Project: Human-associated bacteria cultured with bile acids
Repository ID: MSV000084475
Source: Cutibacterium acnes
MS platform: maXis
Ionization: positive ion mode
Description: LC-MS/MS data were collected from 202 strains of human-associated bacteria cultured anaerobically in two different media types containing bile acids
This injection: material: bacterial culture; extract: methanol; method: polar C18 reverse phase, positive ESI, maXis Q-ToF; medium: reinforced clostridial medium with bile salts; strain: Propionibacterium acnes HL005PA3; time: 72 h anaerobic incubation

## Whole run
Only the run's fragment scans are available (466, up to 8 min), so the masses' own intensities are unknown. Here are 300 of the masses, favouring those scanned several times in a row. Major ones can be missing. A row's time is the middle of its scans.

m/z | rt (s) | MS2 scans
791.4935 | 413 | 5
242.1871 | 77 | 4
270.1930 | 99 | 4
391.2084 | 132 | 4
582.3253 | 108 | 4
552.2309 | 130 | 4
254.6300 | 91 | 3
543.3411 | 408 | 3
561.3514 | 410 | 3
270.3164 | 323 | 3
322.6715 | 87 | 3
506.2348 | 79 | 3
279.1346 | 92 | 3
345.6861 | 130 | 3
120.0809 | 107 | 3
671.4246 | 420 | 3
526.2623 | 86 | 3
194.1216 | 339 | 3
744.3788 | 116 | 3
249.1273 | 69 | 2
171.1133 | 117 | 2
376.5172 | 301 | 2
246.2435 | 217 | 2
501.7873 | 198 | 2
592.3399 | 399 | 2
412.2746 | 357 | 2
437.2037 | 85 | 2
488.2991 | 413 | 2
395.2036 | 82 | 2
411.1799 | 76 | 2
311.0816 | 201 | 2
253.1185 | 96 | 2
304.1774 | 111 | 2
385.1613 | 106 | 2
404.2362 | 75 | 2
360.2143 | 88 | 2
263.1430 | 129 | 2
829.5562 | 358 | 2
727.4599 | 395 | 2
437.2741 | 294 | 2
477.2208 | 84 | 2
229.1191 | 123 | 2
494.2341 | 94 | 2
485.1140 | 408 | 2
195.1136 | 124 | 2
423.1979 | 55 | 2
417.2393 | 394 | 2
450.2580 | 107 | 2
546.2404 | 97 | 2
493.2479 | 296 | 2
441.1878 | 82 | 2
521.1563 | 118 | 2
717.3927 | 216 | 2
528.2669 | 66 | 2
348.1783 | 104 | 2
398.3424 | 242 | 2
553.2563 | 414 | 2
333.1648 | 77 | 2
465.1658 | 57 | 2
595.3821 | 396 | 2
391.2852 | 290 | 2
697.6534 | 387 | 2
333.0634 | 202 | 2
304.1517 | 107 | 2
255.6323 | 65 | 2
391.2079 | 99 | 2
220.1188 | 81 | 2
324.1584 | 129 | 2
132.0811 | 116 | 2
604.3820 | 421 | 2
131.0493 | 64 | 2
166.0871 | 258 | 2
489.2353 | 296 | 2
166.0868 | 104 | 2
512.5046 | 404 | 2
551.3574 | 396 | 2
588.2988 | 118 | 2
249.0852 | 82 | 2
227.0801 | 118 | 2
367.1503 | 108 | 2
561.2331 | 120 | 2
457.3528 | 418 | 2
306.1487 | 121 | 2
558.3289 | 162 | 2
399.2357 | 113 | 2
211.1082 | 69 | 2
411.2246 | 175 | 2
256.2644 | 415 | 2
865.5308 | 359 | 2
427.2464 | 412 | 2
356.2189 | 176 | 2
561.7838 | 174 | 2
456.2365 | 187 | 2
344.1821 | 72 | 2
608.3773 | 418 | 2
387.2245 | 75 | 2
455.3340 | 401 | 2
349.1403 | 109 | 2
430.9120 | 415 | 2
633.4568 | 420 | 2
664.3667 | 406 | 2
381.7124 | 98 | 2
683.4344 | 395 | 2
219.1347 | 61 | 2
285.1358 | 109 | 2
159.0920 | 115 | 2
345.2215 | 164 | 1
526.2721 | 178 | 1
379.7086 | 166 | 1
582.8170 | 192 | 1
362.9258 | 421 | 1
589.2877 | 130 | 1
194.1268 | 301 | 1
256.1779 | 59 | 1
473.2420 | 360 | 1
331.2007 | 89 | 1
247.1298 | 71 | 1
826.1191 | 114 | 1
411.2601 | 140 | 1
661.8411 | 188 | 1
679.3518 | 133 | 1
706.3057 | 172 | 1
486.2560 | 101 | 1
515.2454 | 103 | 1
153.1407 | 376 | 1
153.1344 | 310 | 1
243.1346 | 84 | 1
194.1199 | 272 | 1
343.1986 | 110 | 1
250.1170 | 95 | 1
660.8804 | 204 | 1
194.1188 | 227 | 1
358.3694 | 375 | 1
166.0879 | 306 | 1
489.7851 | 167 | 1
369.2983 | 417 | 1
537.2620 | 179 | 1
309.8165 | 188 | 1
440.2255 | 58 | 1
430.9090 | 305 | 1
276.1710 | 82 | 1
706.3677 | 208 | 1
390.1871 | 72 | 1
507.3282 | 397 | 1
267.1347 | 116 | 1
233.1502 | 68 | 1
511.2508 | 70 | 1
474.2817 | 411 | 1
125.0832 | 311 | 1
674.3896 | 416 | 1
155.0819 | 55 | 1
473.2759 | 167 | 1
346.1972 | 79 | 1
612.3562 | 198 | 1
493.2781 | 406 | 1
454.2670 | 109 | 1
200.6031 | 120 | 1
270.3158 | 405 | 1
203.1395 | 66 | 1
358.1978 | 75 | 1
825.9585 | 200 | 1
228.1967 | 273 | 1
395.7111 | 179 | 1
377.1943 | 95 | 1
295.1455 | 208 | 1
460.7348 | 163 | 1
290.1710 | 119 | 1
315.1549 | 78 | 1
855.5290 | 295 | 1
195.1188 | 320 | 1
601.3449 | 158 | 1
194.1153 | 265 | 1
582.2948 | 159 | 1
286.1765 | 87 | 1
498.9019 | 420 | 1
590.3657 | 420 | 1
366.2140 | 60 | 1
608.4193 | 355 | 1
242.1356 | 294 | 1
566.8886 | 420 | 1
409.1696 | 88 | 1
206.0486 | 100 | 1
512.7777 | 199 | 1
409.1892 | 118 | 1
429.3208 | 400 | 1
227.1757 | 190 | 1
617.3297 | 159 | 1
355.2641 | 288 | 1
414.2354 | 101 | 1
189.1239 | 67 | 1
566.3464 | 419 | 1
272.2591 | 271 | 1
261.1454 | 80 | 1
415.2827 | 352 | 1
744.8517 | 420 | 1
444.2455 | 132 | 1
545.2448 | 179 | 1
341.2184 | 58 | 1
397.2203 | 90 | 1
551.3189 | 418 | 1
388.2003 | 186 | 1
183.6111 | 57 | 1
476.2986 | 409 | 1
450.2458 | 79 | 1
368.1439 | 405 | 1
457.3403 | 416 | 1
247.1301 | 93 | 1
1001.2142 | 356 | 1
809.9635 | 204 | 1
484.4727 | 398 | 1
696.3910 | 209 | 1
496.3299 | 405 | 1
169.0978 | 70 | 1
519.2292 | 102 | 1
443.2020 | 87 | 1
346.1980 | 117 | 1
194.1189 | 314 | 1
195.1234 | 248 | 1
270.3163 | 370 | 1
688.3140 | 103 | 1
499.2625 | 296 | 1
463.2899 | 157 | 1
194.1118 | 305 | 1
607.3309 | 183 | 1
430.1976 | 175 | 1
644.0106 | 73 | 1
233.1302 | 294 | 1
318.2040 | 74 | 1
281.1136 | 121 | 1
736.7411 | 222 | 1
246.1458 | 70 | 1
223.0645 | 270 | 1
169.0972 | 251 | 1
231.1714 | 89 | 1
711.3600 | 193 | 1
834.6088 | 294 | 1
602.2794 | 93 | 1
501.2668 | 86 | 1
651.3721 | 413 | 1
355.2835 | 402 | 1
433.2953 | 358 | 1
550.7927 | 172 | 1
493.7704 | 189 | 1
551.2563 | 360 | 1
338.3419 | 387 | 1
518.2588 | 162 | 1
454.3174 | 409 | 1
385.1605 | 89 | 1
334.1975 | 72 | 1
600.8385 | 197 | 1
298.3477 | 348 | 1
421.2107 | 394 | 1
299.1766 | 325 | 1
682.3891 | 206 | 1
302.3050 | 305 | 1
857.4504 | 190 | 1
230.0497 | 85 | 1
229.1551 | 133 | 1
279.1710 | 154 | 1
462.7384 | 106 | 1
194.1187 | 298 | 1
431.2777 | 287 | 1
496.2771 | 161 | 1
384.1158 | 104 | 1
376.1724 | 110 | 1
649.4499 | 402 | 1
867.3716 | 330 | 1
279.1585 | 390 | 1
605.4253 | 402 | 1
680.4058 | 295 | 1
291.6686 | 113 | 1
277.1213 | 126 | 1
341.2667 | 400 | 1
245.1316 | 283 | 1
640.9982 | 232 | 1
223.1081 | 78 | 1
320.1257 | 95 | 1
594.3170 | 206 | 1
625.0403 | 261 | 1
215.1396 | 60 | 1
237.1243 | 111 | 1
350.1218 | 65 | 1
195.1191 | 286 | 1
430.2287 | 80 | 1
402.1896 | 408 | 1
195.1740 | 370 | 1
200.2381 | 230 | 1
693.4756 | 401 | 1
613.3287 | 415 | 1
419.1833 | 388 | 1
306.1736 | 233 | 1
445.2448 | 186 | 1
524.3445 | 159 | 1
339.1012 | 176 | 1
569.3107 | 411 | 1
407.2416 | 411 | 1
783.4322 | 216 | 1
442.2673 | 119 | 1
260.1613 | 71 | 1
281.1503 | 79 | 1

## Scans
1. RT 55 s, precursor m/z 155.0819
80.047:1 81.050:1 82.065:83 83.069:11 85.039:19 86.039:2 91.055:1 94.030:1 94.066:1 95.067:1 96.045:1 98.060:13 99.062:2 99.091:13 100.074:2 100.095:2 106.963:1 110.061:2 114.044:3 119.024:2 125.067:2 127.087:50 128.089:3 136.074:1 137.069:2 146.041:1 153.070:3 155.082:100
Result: [M+H]+ of C7H10N2O2; probably Cyclo-prolylglycine, O=C1NCC(=O)N2CCCC12 or a near isomer. Estimated probability 0.80. Likely class: Carboxylic acids and derivatives.
Peak formulas, by exact mass: 155.082: precursor; 127.087: C6H11N2O+ (loss of CO); 99.091: C5H11N2+ (loss of C2O2); 98.060: C5H8NO+ (loss of C2H3NO); 85.039: C3H5N2O+ (loss of C4H6O); 82.065: C5H8N+ (loss of C2H3NO2)

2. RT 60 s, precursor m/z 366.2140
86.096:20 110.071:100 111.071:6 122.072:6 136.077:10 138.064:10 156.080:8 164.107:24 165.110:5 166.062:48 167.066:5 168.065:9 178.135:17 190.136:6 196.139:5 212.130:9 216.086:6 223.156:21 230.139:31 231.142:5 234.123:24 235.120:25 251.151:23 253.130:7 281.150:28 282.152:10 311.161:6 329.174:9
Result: Tentatively CCC(C)C(N)C(=O)NC(Cc1cnc[nH]1)C(=O)N1CCCC1C(=O)O or a related isomer (C17H27N5O4, [M+H]+). Estimated probability 0.52.
Peak formulas, by exact mass: 281.150: C14H21N2O4+ (loss of C3H7N3); 253.130: C11H17N4O3+; 251.151: C12H19N4O2+; 235.120: C11H15N4O2+; 234.123: C12H16N3O2+; 230.139: C11H20NO4+; 223.156: C11H19N4O+; 178.135: C10H16N3+; 166.062: C7H8N3O2+; 164.107: C10H14NO+; 136.077: C8H10NO+; 122.072: C6H8N3+; 110.071: C5H8N3+; 86.096: C5H12N+

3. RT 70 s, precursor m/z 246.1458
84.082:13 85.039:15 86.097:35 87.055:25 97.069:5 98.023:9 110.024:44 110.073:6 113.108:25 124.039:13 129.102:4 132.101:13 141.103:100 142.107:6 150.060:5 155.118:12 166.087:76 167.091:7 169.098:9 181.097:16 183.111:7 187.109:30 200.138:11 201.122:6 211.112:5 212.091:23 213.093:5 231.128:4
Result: Tentatively Asn-Leu, CC(C)CC(NC(=O)C(N)CC(N)=O)C(=O)O or a related isomer (C10H19N3O4, [M+H]+). Estimated probability 0.52. Likely class: Carboxylic acids and derivatives.
Peak formulas, by exact mass: 187.109: C8H15N2O3+ (loss of C2H5NO); 181.097: C9H13N2O2+; 169.098: C8H13N2O2+ (loss of C2H7NO2); 166.087: C9H12NO2+; 155.118: C8H15N2O+ (loss of C2H5NO3); 141.103: C7H13N2O+; 129.102: C6H13N2O+; 124.039: C6H6NO2+; 113.108: C6H13N2+; 110.024: C5H4NO2+; 98.023: C4H4NO2+; 87.055: C3H7N2O+; 86.097: C5H12N+; 85.039: C3H5N2O+; 84.082: C5H10N+
Candidates for C10H19N3O4 [M+H]+, with the chance of each: 40% Asn-Leu, CC(C)CC(NC(=O)C(N)CC(N)=O)C(=O)O; 5% Asparaginyl-Isoleucine, CCC(C)C(NC(=O)C(N)CC(N)=O)C(=O)O; 55% none of these

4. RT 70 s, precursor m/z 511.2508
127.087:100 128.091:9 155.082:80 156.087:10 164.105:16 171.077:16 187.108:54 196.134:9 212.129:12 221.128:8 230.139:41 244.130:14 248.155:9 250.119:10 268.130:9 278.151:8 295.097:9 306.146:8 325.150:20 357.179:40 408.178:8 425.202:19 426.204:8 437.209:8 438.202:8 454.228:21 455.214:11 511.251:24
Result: Tentatively CC(NC(=O)C1CCCN1C(=O)CNC(=O)C1CC(O)CN1C(=O)C1CCCN1C(=O)CN)C(=O)O or a related isomer (C22H34N6O8, [M+H]+). Estimated probability 0.69. Likely class: Polypeptides.
Peak formulas, by exact mass: 511.251: precursor; 455.214: C20H31N4O8+ (loss of C2H4N2); 454.228: C20H32N5O7+ (loss of C2H3NO); 425.202: C19H29N4O7+ (loss of C3H6N2O); 357.179: C15H25N4O6+; 325.150: C14H21N4O5+; 306.146: C15H20N3O4+; 278.151: C14H20N3O3+; 268.130: C12H18N3O4+; 250.119: C12H16N3O3+; 244.130: C10H18N3O4+; 230.139: C11H20NO4+; 221.128: C12H17N2O2+; 212.129: C11H18NO3+; 196.134: C11H18NO2+; 187.108: C8H15N2O3+; 171.077: C7H11N2O3+; 155.082: C7H11N2O2+; 127.087: C6H11N2O+

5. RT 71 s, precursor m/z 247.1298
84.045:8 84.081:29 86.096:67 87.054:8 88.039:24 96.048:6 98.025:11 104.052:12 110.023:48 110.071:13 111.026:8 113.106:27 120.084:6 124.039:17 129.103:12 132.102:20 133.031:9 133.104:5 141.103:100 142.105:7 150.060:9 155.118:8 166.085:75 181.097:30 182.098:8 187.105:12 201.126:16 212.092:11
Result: Tentatively aspartylleucine, CC(C)CC(NC(=O)C(N)CC(=O)O)C(=O)O or a related isomer (C10H18N2O5, [M+H]+). Estimated probability 0.58. Likely class: Carboxylic acids and derivatives.
Peak formulas, by exact mass: 212.092: C10H14NO4+ (loss of H2O + NH3); 181.097: C9H13N2O2+; 155.118: C8H15N2O+ (loss of C2H4O4); 141.103: C7H13N2O+; 132.102: C6H14NO2+; 129.103: C6H13N2O+; 124.039: C6H6NO2+; 110.023: C5H4NO2+; 88.039: C3H6NO2+; 87.054: C3H7N2O+; 86.096: C5H12N+; 84.081: C5H10N+; 84.045: C4H6NO+

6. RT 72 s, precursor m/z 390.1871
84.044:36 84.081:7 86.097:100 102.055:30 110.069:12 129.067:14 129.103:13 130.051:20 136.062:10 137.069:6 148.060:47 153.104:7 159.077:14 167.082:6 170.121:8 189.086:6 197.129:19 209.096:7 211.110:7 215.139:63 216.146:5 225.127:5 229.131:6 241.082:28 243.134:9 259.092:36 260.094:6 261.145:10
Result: Tentatively Leu-Glu-Glu, CC(C)CC(N)C(=O)NC(CCC(=O)O)C(=O)NC(CCC(=O)O)C(=O)O or a related isomer (C16H27N3O8, [M+H]+). Estimated probability 0.52. Likely class: Polypeptides.
Peak formulas, by exact mass: 261.145: C11H21N2O5+; 259.092: C10H15N2O6+; 243.134: C11H19N2O4+; 241.082: C10H13N2O5+; 215.139: C10H19N2O3+; 209.096: C15H13O+; 197.129: C10H17N2O2+; 167.082: C8H11N2O2+; 159.077: C6H11N2O3+; 148.060: C5H10NO4+; 130.051: C5H8NO3+; 129.103: C6H13N2O+; 129.067: C5H9N2O2+; 102.055: C4H8NO2+; 86.097: C5H12N+; 84.081: C5H10N+; 84.044: C4H6NO+
Candidates for C16H27N3O8 [M+H]+, with the chance of each: 40% Leu-Glu-Glu, CC(C)CC(N)C(=O)NC(CCC(=O)O)C(=O)NC(CCC(=O)O)C(=O)O; 6% Ile-Glu-Glu, CCC(C)C(N)C(=O)NC(CCC(=O)O)C(=O)NC(CCC(=O)O)C(=O)O; 54% none of these

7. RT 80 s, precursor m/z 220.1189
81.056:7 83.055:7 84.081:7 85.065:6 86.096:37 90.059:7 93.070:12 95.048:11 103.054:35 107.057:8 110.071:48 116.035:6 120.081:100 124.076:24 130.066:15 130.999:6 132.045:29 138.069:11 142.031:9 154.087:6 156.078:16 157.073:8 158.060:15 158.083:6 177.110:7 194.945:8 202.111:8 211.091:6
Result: [M+H]+ of C9H17NO5, probably pantothenic acid, CC(C)(CO)C(O)C(=O)NCCC(=O)O. A better scan would help confirm this. Estimated probability 0.80.
Peak formulas, by exact mass: 154.087: C8H12NO2+; 132.045: C8H6NO+; 130.066: C9H8N+; 124.076: C7H10NO+; 120.081: C8H10N+; 116.035: C4H6NO3+; 103.054: C8H7+; 93.070: C7H9+; 86.096: C5H12N+; 85.065: C5H9O+; 84.081: C5H10N+
Candidates for C9H17NO5 [M+H]+, with the chance of each: 80% pantothenic acid, CC(C)(CO)C(O)C(=O)NCCC(=O)O; 20% none of these

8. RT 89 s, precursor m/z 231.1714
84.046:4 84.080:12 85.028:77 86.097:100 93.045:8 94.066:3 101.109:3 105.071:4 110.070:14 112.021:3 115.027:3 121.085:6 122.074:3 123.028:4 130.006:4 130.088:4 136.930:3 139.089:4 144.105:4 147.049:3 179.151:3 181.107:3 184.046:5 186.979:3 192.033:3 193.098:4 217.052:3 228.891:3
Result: Tentatively ValylIsoleucine, CCC(C)C(NC(=O)C(N)C(C)C)C(=O)O or a related isomer (C11H22N2O3, [M+H]+). Estimated probability 0.57. Likely class: Carboxylic acids and derivatives.
Peak formulas, by exact mass: 121.085: C5H13O3+; 93.045: C5H5N2+; 86.097: C5H12N+; 85.028: C4H5O2+; 84.080: C5H10N+

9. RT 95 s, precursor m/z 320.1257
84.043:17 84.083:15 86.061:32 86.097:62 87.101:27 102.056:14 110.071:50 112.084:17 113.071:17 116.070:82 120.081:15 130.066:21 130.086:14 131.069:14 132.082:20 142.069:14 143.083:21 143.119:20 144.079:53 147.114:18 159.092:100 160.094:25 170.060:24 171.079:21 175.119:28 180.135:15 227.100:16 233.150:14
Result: Tentatively Tryptophyl-Aspartate, NC(Cc1c[nH]c2ccccc12)C(=O)NC(CC(=O)O)C(=O)O or a related isomer (C15H17N3O5, [M+H]+).

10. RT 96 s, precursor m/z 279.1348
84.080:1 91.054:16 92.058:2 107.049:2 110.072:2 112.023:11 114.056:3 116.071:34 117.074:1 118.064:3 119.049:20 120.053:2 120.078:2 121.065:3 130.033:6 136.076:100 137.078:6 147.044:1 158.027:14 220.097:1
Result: Tentative: tyrosyl-proline (C14H18N2O4, [M+H]+), NC(Cc1ccc(O)cc1)C(=O)N1CCCC1C(=O)O, or a close isomer.
Peak formulas, by exact mass: 220.097: C12H14NO3+ (loss of C2H5NO); 147.044: C9H7O2+; 136.076: C8H10NO+; 121.065: C8H9O+; 119.049: C8H7O+; 116.071: C5H10NO2+; 114.056: C5H8NO2+; 91.054: C7H7+

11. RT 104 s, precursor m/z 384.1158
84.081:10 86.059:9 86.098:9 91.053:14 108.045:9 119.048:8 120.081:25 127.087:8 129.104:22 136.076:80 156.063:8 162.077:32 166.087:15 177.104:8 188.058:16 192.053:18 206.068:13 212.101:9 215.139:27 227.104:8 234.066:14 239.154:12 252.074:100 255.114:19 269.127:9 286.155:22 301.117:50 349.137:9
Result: Tentatively S-N6-succinyladenosine, O=C(O)CC(Nc1ncnc2c1ncn2C1OC(CO)C(O)C1O)C(=O)O (C14H17N5O8, [M+H]+). Estimated probability 0.66.
Peak formulas, by exact mass: 252.074: C9H10N5O4+; 227.104: C10H15N2O4+; 206.068: C8H8N5O2+; 192.053: C9H8N2O3+•; 188.058: C8H6N5O+; 166.087: C9H12NO2+; 136.076: C8H10NO+; 127.087: C6H11N2O+; 120.081: C8H10N+; 119.048: C8H7O+; 108.045: C6H6NO+; 86.098: C5H12N+; 84.081: C5H10N+
Candidates for C14H17N5O8 [M+H]+, with the chance of each: 66% S-N6-succinyladenosine, O=C(O)CC(Nc1ncnc2c1ncn2C1OC(CO)C(O)C1O)C(=O)O; 34% none of these

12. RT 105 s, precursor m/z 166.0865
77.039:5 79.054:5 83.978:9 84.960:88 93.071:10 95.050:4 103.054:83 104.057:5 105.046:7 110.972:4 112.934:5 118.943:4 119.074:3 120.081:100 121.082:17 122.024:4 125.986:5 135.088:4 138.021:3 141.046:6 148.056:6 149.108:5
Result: [M+H]+ of C9H11NO2, probably Phenylalanine, NC(Cc1ccccc1)C(=O)O. Estimated probability 0.88.
Peak formulas, by exact mass: 120.081: C8H10N+ phenylalanine immonium; 103.054: C8H7+ (loss of CH5NO2); 95.050: C6H7O+ (loss of C3H5NO); 93.071: C7H9+ (loss of C2H3NO2); 79.054: C6H7+ (loss of C3H5NO2); 77.039: C6H5+ phenyl
Candidates for C9H11NO2 [M+H]+, with the chance of each: 88% Phenylalanine, NC(Cc1ccccc1)C(=O)O; 12% none of these

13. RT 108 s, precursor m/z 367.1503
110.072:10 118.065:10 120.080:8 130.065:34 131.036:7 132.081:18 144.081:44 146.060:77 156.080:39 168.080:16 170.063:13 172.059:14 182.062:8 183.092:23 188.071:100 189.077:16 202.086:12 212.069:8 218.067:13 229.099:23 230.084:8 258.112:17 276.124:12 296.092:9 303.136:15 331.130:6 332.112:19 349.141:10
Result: Level 3: C17H22N2O7 | [M+H]+ | 1-beta-D-Glucopyranosyl-L-tryptophan or isomer | NC(Cc1cn(C2OC(CO)C(O)C(O)C2O)c2ccccc12)C(=O)O.
Peak formulas, by exact mass: 332.112: C17H18NO6+ (loss of H2O + NH3); 303.136: C16H19N2O4+ (loss of CH2O2 + H2O); 276.124: C15H18NO4+ (loss of C2H5NO3); 258.112: C15H16NO3+; 218.067: C8H12NO6+; 202.086: C12H12NO2+; 188.071: C11H10NO2+; 183.092: C12H11N2+; 168.080: C12H10N+; 156.080: C11H10N+; 146.060: C9H8NO+; 144.081: C10H10N+; 132.081: C9H10N+; 130.065: C9H8N+; 118.065: C8H8N+

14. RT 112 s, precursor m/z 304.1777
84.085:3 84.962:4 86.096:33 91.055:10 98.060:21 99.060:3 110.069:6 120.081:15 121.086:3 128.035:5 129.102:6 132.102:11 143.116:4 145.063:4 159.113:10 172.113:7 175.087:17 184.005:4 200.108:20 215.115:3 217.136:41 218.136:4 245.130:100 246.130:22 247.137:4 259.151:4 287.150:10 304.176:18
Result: [M+H]+ of C15H21N5O2; probably N=C(N)NCCCC1NC(=O)C(Cc2ccccc2)NC1=O or a near isomer. Estimated probability 0.76. Likely class: Carboxylic acids and derivatives.
Peak formulas, by exact mass: 304.176: precursor; 287.150: C15H19N4O2+ (loss of NH3); 245.130: C14H17N2O2+ (loss of CH5N3); 200.108: C13H14NO+; 175.087: C10H11N2O+; 172.113: C12H14N+; 159.113: C7H15N2O2+; 132.102: C6H14NO2+; 129.102: C6H13N2O+; 120.081: C8H10N+; 98.060: C5H8NO+; 91.055: C7H7+; 86.096: C5H12N+

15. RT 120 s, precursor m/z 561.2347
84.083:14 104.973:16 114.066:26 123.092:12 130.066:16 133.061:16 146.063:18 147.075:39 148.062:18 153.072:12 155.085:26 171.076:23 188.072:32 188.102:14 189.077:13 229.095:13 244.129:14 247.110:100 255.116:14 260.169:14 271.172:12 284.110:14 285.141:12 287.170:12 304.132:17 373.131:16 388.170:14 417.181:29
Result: Tentatively phosphoramidon, CC(C)CC(NP(=O)(O)OC1OC(C)C(O)C(O)C1O)C(=O)NC(Cc1c[nH]c2ccccc12)C(=O)O or a related isomer (C23H34N3O10P, [M+NH4]+). A better scan would help confirm this. Estimated probability 0.55.
Peak formulas, by exact mass: 388.170: C21H27NO4P+; 373.131: C16H24NO7P+•; 287.170: C12H23N4O4+; 255.116: C20H15+; 244.129: C10H18N3O4+; 229.095: C6H18N2O5P+; 188.102: C7H14N3O3+; 188.072: C11H10NO2+; 171.076: C7H11N2O3+; 155.085: C12H11+; 133.061: C4H9N2O3+; 123.092: C7H11N2+; 114.066: C4H8N3O+; 104.973: C2H2O3P+
Candidates for C23H34N3O10P [M+NH4]+, with the chance of each: 30% phosphoramidon, CC(C)CC(NP(=O)(O)OC1OC(C)C(O)C(O)C1O)C(=O)NC(Cc1c[nH]c2ccccc12)C(=O)O; 70% none of these

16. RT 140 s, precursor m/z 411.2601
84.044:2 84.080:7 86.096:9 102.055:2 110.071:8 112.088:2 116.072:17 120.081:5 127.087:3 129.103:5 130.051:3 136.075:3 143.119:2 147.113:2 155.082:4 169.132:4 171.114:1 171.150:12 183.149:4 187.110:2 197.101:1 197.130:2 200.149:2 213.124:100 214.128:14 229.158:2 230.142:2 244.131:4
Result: [M+H]+ of C20H34N4O5; probably CC(C)C(N)C(=O)NC(C(=O)N1CCCC1C(=O)N1CCCC1C(=O)O)C(C)C or a near isomer. Estimated probability 0.74.
Peak formulas, by exact mass: 213.124: C10H17N2O3+; 171.150: C9H19N2O+; 129.103: C6H13N2O+; 120.081: C8H10N+; 116.072: C5H10NO2+; 110.071: C5H8N3+; 86.096: C5H12N+; 84.080: C5H10N+

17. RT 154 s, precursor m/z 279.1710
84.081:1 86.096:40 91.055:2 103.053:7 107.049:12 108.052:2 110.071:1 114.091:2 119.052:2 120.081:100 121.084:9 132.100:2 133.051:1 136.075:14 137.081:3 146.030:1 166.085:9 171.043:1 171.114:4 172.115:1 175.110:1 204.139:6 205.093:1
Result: [M+H]+ of C15H22N2O3; probably H-Ile-Phe, CCC(C)C(N)C(=O)NC(Cc1ccccc1)C(=O)O or a near isomer. Estimated probability 0.83.
Peak formulas, by exact mass: 204.139: C13H18NO+ (loss of C2H5NO2); 171.114: C8H15N2O2+; 136.075: C8H10NO+; 120.081: C8H10N+; 107.049: C7H7O+; 86.096: C5H12N+

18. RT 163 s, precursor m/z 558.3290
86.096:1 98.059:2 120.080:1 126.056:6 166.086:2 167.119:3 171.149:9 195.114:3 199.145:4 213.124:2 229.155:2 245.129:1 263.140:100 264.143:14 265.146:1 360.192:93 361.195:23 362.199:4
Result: [M+H]+ of C29H43N5O6; probably CC(C)C(N)C(=O)NC(C(=O)N1CCCC1C(=O)N1CCCC1C(=O)NC(Cc1ccccc1)C(=O)O)C(C)C or a near isomer. Estimated probability 0.78. Likely class: Polypeptides.
Peak formulas, by exact mass: 360.192: C19H26N3O4+; 263.140: C14H19N2O3+; 171.149: C9H19N2O+; 126.056: C6H8NO2+

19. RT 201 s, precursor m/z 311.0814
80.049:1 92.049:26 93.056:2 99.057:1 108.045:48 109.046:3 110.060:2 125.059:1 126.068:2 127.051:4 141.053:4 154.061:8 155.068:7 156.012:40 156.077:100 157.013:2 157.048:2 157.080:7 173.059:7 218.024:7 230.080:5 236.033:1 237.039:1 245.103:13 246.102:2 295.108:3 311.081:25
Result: Neutral formula C12H14N4O4S ([M+H]+); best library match Sulfadimethoxine, SMILES COc1cc(NS(=O)(=O)c2ccc(N)cc2)nc(OC)n1. Alternative with the same formula: Sulfadoxine (COc1ncnc(NS(=O)(=O)c2ccc(N)cc2)c1OC).
Peak formulas, by exact mass: 311.081: precursor; 245.103: C12H13N4O2+ (loss of H2O2S); 218.024: C6H8N3O4S+ (loss of C6H7N); 156.077: C6H10N3O2+; 156.012: C6H6NO2S+; 154.061: C6H8N3O2+; 127.051: C5H7N2O2+; 110.060: C6H8NO+; 108.045: C6H6NO+; 92.049: C6H6N+; 80.049: C5H6N+

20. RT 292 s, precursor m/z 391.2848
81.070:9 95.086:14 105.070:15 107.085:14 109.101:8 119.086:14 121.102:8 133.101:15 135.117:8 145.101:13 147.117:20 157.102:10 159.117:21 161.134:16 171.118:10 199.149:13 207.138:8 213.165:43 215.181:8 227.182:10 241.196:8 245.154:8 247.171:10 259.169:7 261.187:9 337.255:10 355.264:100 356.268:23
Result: [M+H-H2O]+, C24H40O5, CC(CCC(=O)O)C1CCC2C3C(O)CC4CC(O)CCC4(C)C3CC(O)C12C, cholic acid [level 2].
Peak formulas, by exact mass: 355.264: C24H35O2+ (loss of 2 H2O); 337.255: C24H33O+ (loss of 3 H2O); 259.169: C17H23O2+; 247.171: C16H23O2+; 245.154: C16H21O2+; 241.196: C18H25+; 215.181: C16H23+; 213.165: C16H21+; 207.138: C13H19O2+; 199.149: C15H19+; 171.118: C13H15+; 161.134: C12H17+; 159.117: C12H15+; 147.117: C11H15+; 145.101: C11H13+; 135.117: C10H15+; 133.101: C10H13+; 121.102: C9H13+; 119.086: C9H11+; 109.101: C8H13+; 107.085: C8H11+; 105.070: C8H9+; 95.086: C7H11+

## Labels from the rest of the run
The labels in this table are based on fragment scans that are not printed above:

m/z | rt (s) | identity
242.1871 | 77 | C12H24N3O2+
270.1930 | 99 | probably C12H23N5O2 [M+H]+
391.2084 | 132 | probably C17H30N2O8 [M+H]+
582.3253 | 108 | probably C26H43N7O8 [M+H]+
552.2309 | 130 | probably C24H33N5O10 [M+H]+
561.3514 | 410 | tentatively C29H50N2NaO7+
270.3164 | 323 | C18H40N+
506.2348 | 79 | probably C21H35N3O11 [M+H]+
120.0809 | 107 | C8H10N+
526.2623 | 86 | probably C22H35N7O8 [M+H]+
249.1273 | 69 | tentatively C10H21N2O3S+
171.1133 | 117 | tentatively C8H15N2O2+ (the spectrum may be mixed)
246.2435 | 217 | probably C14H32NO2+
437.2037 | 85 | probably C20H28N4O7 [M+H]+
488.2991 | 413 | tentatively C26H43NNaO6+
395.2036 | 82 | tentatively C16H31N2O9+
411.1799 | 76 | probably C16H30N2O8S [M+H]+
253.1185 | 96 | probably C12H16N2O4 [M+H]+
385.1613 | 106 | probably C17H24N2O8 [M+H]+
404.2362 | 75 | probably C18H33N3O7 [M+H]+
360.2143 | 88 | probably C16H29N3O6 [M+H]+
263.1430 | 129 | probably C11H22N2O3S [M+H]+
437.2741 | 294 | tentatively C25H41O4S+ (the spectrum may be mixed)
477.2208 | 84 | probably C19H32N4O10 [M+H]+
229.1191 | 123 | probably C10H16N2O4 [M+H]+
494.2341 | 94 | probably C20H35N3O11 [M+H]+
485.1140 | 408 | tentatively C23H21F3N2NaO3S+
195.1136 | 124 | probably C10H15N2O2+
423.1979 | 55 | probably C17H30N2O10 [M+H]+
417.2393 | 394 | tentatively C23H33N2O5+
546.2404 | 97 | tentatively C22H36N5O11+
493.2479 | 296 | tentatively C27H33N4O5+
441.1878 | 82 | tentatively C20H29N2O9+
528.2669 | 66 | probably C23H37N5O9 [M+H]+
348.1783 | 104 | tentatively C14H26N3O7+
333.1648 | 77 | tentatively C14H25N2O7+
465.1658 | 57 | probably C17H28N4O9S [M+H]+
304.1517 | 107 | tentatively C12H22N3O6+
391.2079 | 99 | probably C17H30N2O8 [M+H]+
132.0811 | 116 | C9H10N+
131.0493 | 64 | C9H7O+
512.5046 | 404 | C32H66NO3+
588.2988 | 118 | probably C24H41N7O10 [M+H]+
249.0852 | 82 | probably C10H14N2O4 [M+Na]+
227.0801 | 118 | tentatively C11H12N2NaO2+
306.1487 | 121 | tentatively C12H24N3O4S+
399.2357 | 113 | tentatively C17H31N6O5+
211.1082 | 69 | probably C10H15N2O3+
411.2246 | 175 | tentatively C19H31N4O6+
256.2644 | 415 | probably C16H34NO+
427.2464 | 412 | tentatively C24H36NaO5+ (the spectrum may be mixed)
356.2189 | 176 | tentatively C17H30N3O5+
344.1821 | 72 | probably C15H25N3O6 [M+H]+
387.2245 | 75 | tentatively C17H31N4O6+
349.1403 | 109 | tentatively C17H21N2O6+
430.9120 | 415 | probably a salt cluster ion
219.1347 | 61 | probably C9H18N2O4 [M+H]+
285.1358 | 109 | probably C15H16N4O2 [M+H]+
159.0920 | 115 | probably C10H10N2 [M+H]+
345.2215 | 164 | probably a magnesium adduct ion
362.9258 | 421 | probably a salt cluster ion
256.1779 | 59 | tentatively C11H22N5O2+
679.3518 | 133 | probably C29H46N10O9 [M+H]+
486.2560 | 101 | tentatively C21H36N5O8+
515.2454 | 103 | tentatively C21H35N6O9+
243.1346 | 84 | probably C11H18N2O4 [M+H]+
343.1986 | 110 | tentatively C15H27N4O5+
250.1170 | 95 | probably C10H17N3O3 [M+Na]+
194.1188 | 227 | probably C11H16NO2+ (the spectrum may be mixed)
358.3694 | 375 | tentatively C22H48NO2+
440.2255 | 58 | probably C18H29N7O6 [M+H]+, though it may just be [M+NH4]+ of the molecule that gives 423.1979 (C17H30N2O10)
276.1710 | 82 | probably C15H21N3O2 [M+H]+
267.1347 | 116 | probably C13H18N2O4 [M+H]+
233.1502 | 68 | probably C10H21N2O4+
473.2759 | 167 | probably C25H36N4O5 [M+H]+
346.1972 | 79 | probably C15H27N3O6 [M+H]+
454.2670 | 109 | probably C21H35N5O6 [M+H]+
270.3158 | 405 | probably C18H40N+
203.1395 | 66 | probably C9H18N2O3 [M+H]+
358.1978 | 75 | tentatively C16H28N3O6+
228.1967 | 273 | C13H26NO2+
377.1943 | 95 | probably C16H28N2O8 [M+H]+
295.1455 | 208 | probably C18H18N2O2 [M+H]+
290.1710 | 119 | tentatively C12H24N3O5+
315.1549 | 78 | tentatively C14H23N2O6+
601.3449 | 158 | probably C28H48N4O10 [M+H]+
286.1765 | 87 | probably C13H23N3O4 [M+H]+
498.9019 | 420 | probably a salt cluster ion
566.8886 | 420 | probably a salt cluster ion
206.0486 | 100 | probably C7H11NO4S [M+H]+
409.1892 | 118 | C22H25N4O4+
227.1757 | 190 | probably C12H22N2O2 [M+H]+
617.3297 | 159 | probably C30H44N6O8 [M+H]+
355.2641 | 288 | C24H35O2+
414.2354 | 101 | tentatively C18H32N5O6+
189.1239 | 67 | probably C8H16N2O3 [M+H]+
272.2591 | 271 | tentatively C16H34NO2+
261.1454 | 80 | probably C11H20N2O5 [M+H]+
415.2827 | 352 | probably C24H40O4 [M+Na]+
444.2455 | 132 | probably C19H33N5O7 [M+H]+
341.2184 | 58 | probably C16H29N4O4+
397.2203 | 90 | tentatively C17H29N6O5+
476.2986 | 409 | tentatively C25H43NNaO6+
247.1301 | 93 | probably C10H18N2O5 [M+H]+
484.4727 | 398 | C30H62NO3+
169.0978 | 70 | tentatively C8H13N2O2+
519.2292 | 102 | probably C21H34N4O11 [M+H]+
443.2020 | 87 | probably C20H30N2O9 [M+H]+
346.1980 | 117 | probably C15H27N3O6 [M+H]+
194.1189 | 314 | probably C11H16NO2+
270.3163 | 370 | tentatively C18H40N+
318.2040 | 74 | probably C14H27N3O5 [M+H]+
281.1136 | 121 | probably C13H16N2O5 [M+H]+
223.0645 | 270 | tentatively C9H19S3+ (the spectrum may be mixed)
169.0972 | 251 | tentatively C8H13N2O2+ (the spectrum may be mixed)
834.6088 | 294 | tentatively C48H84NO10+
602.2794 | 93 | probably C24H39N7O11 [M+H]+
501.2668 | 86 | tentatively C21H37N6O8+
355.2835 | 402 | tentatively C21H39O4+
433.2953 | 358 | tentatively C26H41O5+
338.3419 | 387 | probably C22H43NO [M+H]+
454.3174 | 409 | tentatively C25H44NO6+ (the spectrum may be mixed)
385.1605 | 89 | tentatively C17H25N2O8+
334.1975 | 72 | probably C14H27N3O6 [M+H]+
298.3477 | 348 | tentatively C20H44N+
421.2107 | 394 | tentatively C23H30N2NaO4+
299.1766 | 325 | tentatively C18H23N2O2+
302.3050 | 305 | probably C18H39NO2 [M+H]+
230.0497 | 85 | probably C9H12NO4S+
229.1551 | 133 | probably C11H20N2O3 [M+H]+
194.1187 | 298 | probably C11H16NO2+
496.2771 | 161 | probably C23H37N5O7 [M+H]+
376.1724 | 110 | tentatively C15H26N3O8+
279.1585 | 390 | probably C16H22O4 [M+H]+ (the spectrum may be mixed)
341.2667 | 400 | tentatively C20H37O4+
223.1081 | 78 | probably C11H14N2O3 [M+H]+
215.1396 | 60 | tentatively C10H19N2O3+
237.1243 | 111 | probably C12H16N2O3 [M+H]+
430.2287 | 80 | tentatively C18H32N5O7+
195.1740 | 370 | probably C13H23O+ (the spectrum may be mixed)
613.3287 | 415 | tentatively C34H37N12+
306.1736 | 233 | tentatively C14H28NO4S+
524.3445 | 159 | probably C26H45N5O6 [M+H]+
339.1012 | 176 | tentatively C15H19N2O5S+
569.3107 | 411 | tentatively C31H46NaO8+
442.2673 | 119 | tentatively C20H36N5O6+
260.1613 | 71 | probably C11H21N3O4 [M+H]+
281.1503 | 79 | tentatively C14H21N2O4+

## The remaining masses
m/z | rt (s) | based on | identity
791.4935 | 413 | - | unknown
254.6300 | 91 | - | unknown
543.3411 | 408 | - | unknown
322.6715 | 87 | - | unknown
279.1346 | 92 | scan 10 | tentatively tyrosyl-proline or an isomer, C14H18N2O4 [M+H]+
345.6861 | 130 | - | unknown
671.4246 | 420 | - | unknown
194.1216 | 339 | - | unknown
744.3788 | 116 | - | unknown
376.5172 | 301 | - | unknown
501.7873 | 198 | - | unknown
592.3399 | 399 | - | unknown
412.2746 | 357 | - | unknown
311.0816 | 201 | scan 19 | putatively Sulfadimethoxine or an isomer, C12H14N4O4S [M+H]+, often an added standard
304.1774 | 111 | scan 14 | likely N=C(N)NCCCC1NC(=O)C(Cc2ccccc2)NC1=O or an isomer, C15H21N5O2 [M+H]+
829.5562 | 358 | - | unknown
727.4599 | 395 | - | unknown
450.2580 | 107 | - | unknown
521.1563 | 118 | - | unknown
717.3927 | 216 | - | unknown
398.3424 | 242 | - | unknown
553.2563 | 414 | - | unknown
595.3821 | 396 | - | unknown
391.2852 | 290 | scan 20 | putatively cholic acid, C24H40O5 [M+H-H2O]+
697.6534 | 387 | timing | probably [2M+Na]+ of the molecule that gives 338.3419 (C22H43NO)
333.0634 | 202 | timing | probably [M+Na]+ of the molecule that gives 311.0816 (putatively Sulfadimethoxine or an isomer), often an added standard
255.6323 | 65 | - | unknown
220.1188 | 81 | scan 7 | likely pantothenic acid, C9H17NO5 [M+H]+
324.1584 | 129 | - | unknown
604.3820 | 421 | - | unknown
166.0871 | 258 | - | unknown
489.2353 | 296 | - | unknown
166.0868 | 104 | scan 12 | likely Phenylalanine, C9H11NO2 [M+H]+
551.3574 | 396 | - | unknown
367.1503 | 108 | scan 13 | tentatively 1-beta-D-Glucopyranosyl-L-tryptophan or an isomer, C17H22N2O7 [M+H]+
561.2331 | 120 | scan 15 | tentatively phosphoramidon or an isomer, C23H34N3O10P [M+NH4]+
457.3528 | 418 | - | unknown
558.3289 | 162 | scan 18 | likely CC(C)C(N)C(=O)NC(C(=O)N1CCCC1C(=O)N1CCCC1C(=O)NC(Cc1ccccc1)C(=O)O)C(C)C or an isomer, C29H43N5O6 [M+H]+
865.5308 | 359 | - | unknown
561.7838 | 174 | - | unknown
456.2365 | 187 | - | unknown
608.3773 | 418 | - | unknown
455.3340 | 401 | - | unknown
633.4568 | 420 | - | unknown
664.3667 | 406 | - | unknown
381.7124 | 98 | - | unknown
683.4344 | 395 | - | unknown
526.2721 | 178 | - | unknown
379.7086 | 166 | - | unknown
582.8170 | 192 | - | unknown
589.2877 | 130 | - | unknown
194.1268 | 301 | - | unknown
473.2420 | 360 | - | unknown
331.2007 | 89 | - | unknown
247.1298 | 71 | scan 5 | tentatively aspartylleucine or an isomer, C10H18N2O5 [M+H]+
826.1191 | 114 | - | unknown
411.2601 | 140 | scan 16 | likely CC(C)C(N)C(=O)NC(C(=O)N1CCCC1C(=O)N1CCCC1C(=O)O)C(C)C or an isomer, C20H34N4O5 [M+H]+
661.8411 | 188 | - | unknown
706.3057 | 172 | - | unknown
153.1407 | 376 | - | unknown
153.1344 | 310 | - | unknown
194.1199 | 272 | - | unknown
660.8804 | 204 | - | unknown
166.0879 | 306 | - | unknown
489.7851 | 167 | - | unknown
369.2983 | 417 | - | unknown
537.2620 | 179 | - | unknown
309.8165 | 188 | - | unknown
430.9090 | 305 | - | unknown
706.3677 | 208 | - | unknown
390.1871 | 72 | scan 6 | tentatively Leu-Glu-Glu or an isomer, C16H27N3O8 [M+H]+
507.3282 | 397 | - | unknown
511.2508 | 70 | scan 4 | tentatively CC(NC(=O)C1CCCN1C(=O)CNC(=O)C1CC(O)CN1C(=O)C1CCCN1C(=O)CN)C(=O)O or an isomer, C22H34N6O8 [M+H]+
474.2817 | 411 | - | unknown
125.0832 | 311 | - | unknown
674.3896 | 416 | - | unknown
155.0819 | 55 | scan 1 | likely Cyclo-prolylglycine or an isomer, C7H10N2O2 [M+H]+
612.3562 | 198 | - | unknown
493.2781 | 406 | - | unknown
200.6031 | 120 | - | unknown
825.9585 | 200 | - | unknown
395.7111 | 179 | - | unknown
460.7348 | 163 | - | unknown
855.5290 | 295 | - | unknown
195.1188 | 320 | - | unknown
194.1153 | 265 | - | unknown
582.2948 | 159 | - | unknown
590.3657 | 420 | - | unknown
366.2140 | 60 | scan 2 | tentatively CCC(C)C(N)C(=O)NC(Cc1cnc[nH]1)C(=O)N1CCCC1C(=O)O or an isomer, C17H27N5O4 [M+H]+
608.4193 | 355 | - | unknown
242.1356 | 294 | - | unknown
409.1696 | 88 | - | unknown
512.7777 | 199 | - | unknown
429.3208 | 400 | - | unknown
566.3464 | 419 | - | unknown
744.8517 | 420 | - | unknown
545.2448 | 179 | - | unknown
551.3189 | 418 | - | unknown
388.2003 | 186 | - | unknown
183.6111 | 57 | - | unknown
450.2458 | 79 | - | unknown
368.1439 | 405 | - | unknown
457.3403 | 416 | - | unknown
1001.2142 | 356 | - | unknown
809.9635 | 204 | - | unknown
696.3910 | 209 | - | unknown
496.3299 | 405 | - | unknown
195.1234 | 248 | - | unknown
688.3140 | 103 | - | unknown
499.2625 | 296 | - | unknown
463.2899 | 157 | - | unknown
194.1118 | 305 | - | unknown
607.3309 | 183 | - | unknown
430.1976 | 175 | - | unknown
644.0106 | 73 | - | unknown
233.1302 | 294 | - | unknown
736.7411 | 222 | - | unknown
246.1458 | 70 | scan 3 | tentatively Asn-Leu or an isomer, C10H19N3O4 [M+H]+
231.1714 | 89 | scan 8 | tentatively ValylIsoleucine or an isomer, C11H22N2O3 [M+H]+
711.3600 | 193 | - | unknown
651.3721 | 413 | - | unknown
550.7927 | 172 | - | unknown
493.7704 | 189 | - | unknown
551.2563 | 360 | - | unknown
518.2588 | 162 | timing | probably [M+Na]+ of the molecule that gives 496.2771 (C23H37N5O7)
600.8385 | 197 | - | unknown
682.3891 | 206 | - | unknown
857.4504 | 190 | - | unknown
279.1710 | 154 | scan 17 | likely H-Ile-Phe or an isomer, C15H22N2O3 [M+H]+
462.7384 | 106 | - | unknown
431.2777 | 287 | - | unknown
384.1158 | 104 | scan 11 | tentatively S-N6-succinyladenosine, C14H17N5O8 [M+H]+
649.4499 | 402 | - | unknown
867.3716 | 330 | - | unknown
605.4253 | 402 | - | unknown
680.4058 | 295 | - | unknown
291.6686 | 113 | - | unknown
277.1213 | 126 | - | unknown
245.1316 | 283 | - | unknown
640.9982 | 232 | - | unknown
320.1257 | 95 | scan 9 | tentatively Tryptophyl-Aspartate or an isomer, C15H17N3O5 [M+H]+
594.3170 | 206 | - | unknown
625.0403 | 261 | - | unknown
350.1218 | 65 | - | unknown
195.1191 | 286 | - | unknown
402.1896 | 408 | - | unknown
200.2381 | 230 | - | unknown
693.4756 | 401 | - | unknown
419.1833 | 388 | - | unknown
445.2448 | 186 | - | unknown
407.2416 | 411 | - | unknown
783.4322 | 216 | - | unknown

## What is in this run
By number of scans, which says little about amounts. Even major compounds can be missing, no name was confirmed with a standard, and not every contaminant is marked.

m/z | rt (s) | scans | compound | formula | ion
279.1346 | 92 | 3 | tentatively tyrosyl-proline or an isomer | C14H18N2O4 | [M+H]+
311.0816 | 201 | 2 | putatively Sulfadimethoxine or an isomer, often an added standard | C12H14N4O4S | [M+H]+
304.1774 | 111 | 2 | likely N=C(N)NCCCC1NC(=O)C(Cc2ccccc2)NC1=O or an isomer | C15H21N5O2 | [M+H]+
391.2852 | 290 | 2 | putatively cholic acid | C24H40O5 | [M+H-H2O]+
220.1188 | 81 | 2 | likely pantothenic acid | C9H17NO5 | [M+H]+
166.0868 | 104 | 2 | likely Phenylalanine | C9H11NO2 | [M+H]+
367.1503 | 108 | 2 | tentatively 1-beta-D-Glucopyranosyl-L-tryptophan or an isomer | C17H22N2O7 | [M+H]+
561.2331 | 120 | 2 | tentatively phosphoramidon or an isomer | C23H34N3O10P | [M+NH4]+
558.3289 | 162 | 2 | likely CC(C)C(N)C(=O)NC(C(=O)N1CCCC1C(=O)N1CCCC1C(=O)NC(Cc1ccccc1)C(=O)O)C(C)C or an isomer | C29H43N5O6 | [M+H]+
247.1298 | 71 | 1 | tentatively aspartylleucine or an isomer | C10H18N2O5 | [M+H]+
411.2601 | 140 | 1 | likely CC(C)C(N)C(=O)NC(C(=O)N1CCCC1C(=O)N1CCCC1C(=O)O)C(C)C or an isomer | C20H34N4O5 | [M+H]+
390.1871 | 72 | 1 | tentatively Leu-Glu-Glu or an isomer | C16H27N3O8 | [M+H]+
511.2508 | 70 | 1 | tentatively CC(NC(=O)C1CCCN1C(=O)CNC(=O)C1CC(O)CN1C(=O)C1CCCN1C(=O)CN)C(=O)O or an isomer | C22H34N6O8 | [M+H]+
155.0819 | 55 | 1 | likely Cyclo-prolylglycine or an isomer | C7H10N2O2 | [M+H]+
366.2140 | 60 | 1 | tentatively CCC(C)C(N)C(=O)NC(Cc1cnc[nH]1)C(=O)N1CCCC1C(=O)O or an isomer | C17H27N5O4 | [M+H]+
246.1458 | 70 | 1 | tentatively Asn-Leu or an isomer | C10H19N3O4 | [M+H]+
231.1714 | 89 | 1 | tentatively ValylIsoleucine or an isomer | C11H22N2O3 | [M+H]+
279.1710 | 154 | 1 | likely H-Ile-Phe or an isomer | C15H22N2O3 | [M+H]+
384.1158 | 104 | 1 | tentatively S-N6-succinyladenosine | C14H17N5O8 | [M+H]+
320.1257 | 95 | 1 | tentatively Tryptophyl-Aspartate or an isomer | C15H17N3O5 | [M+H]+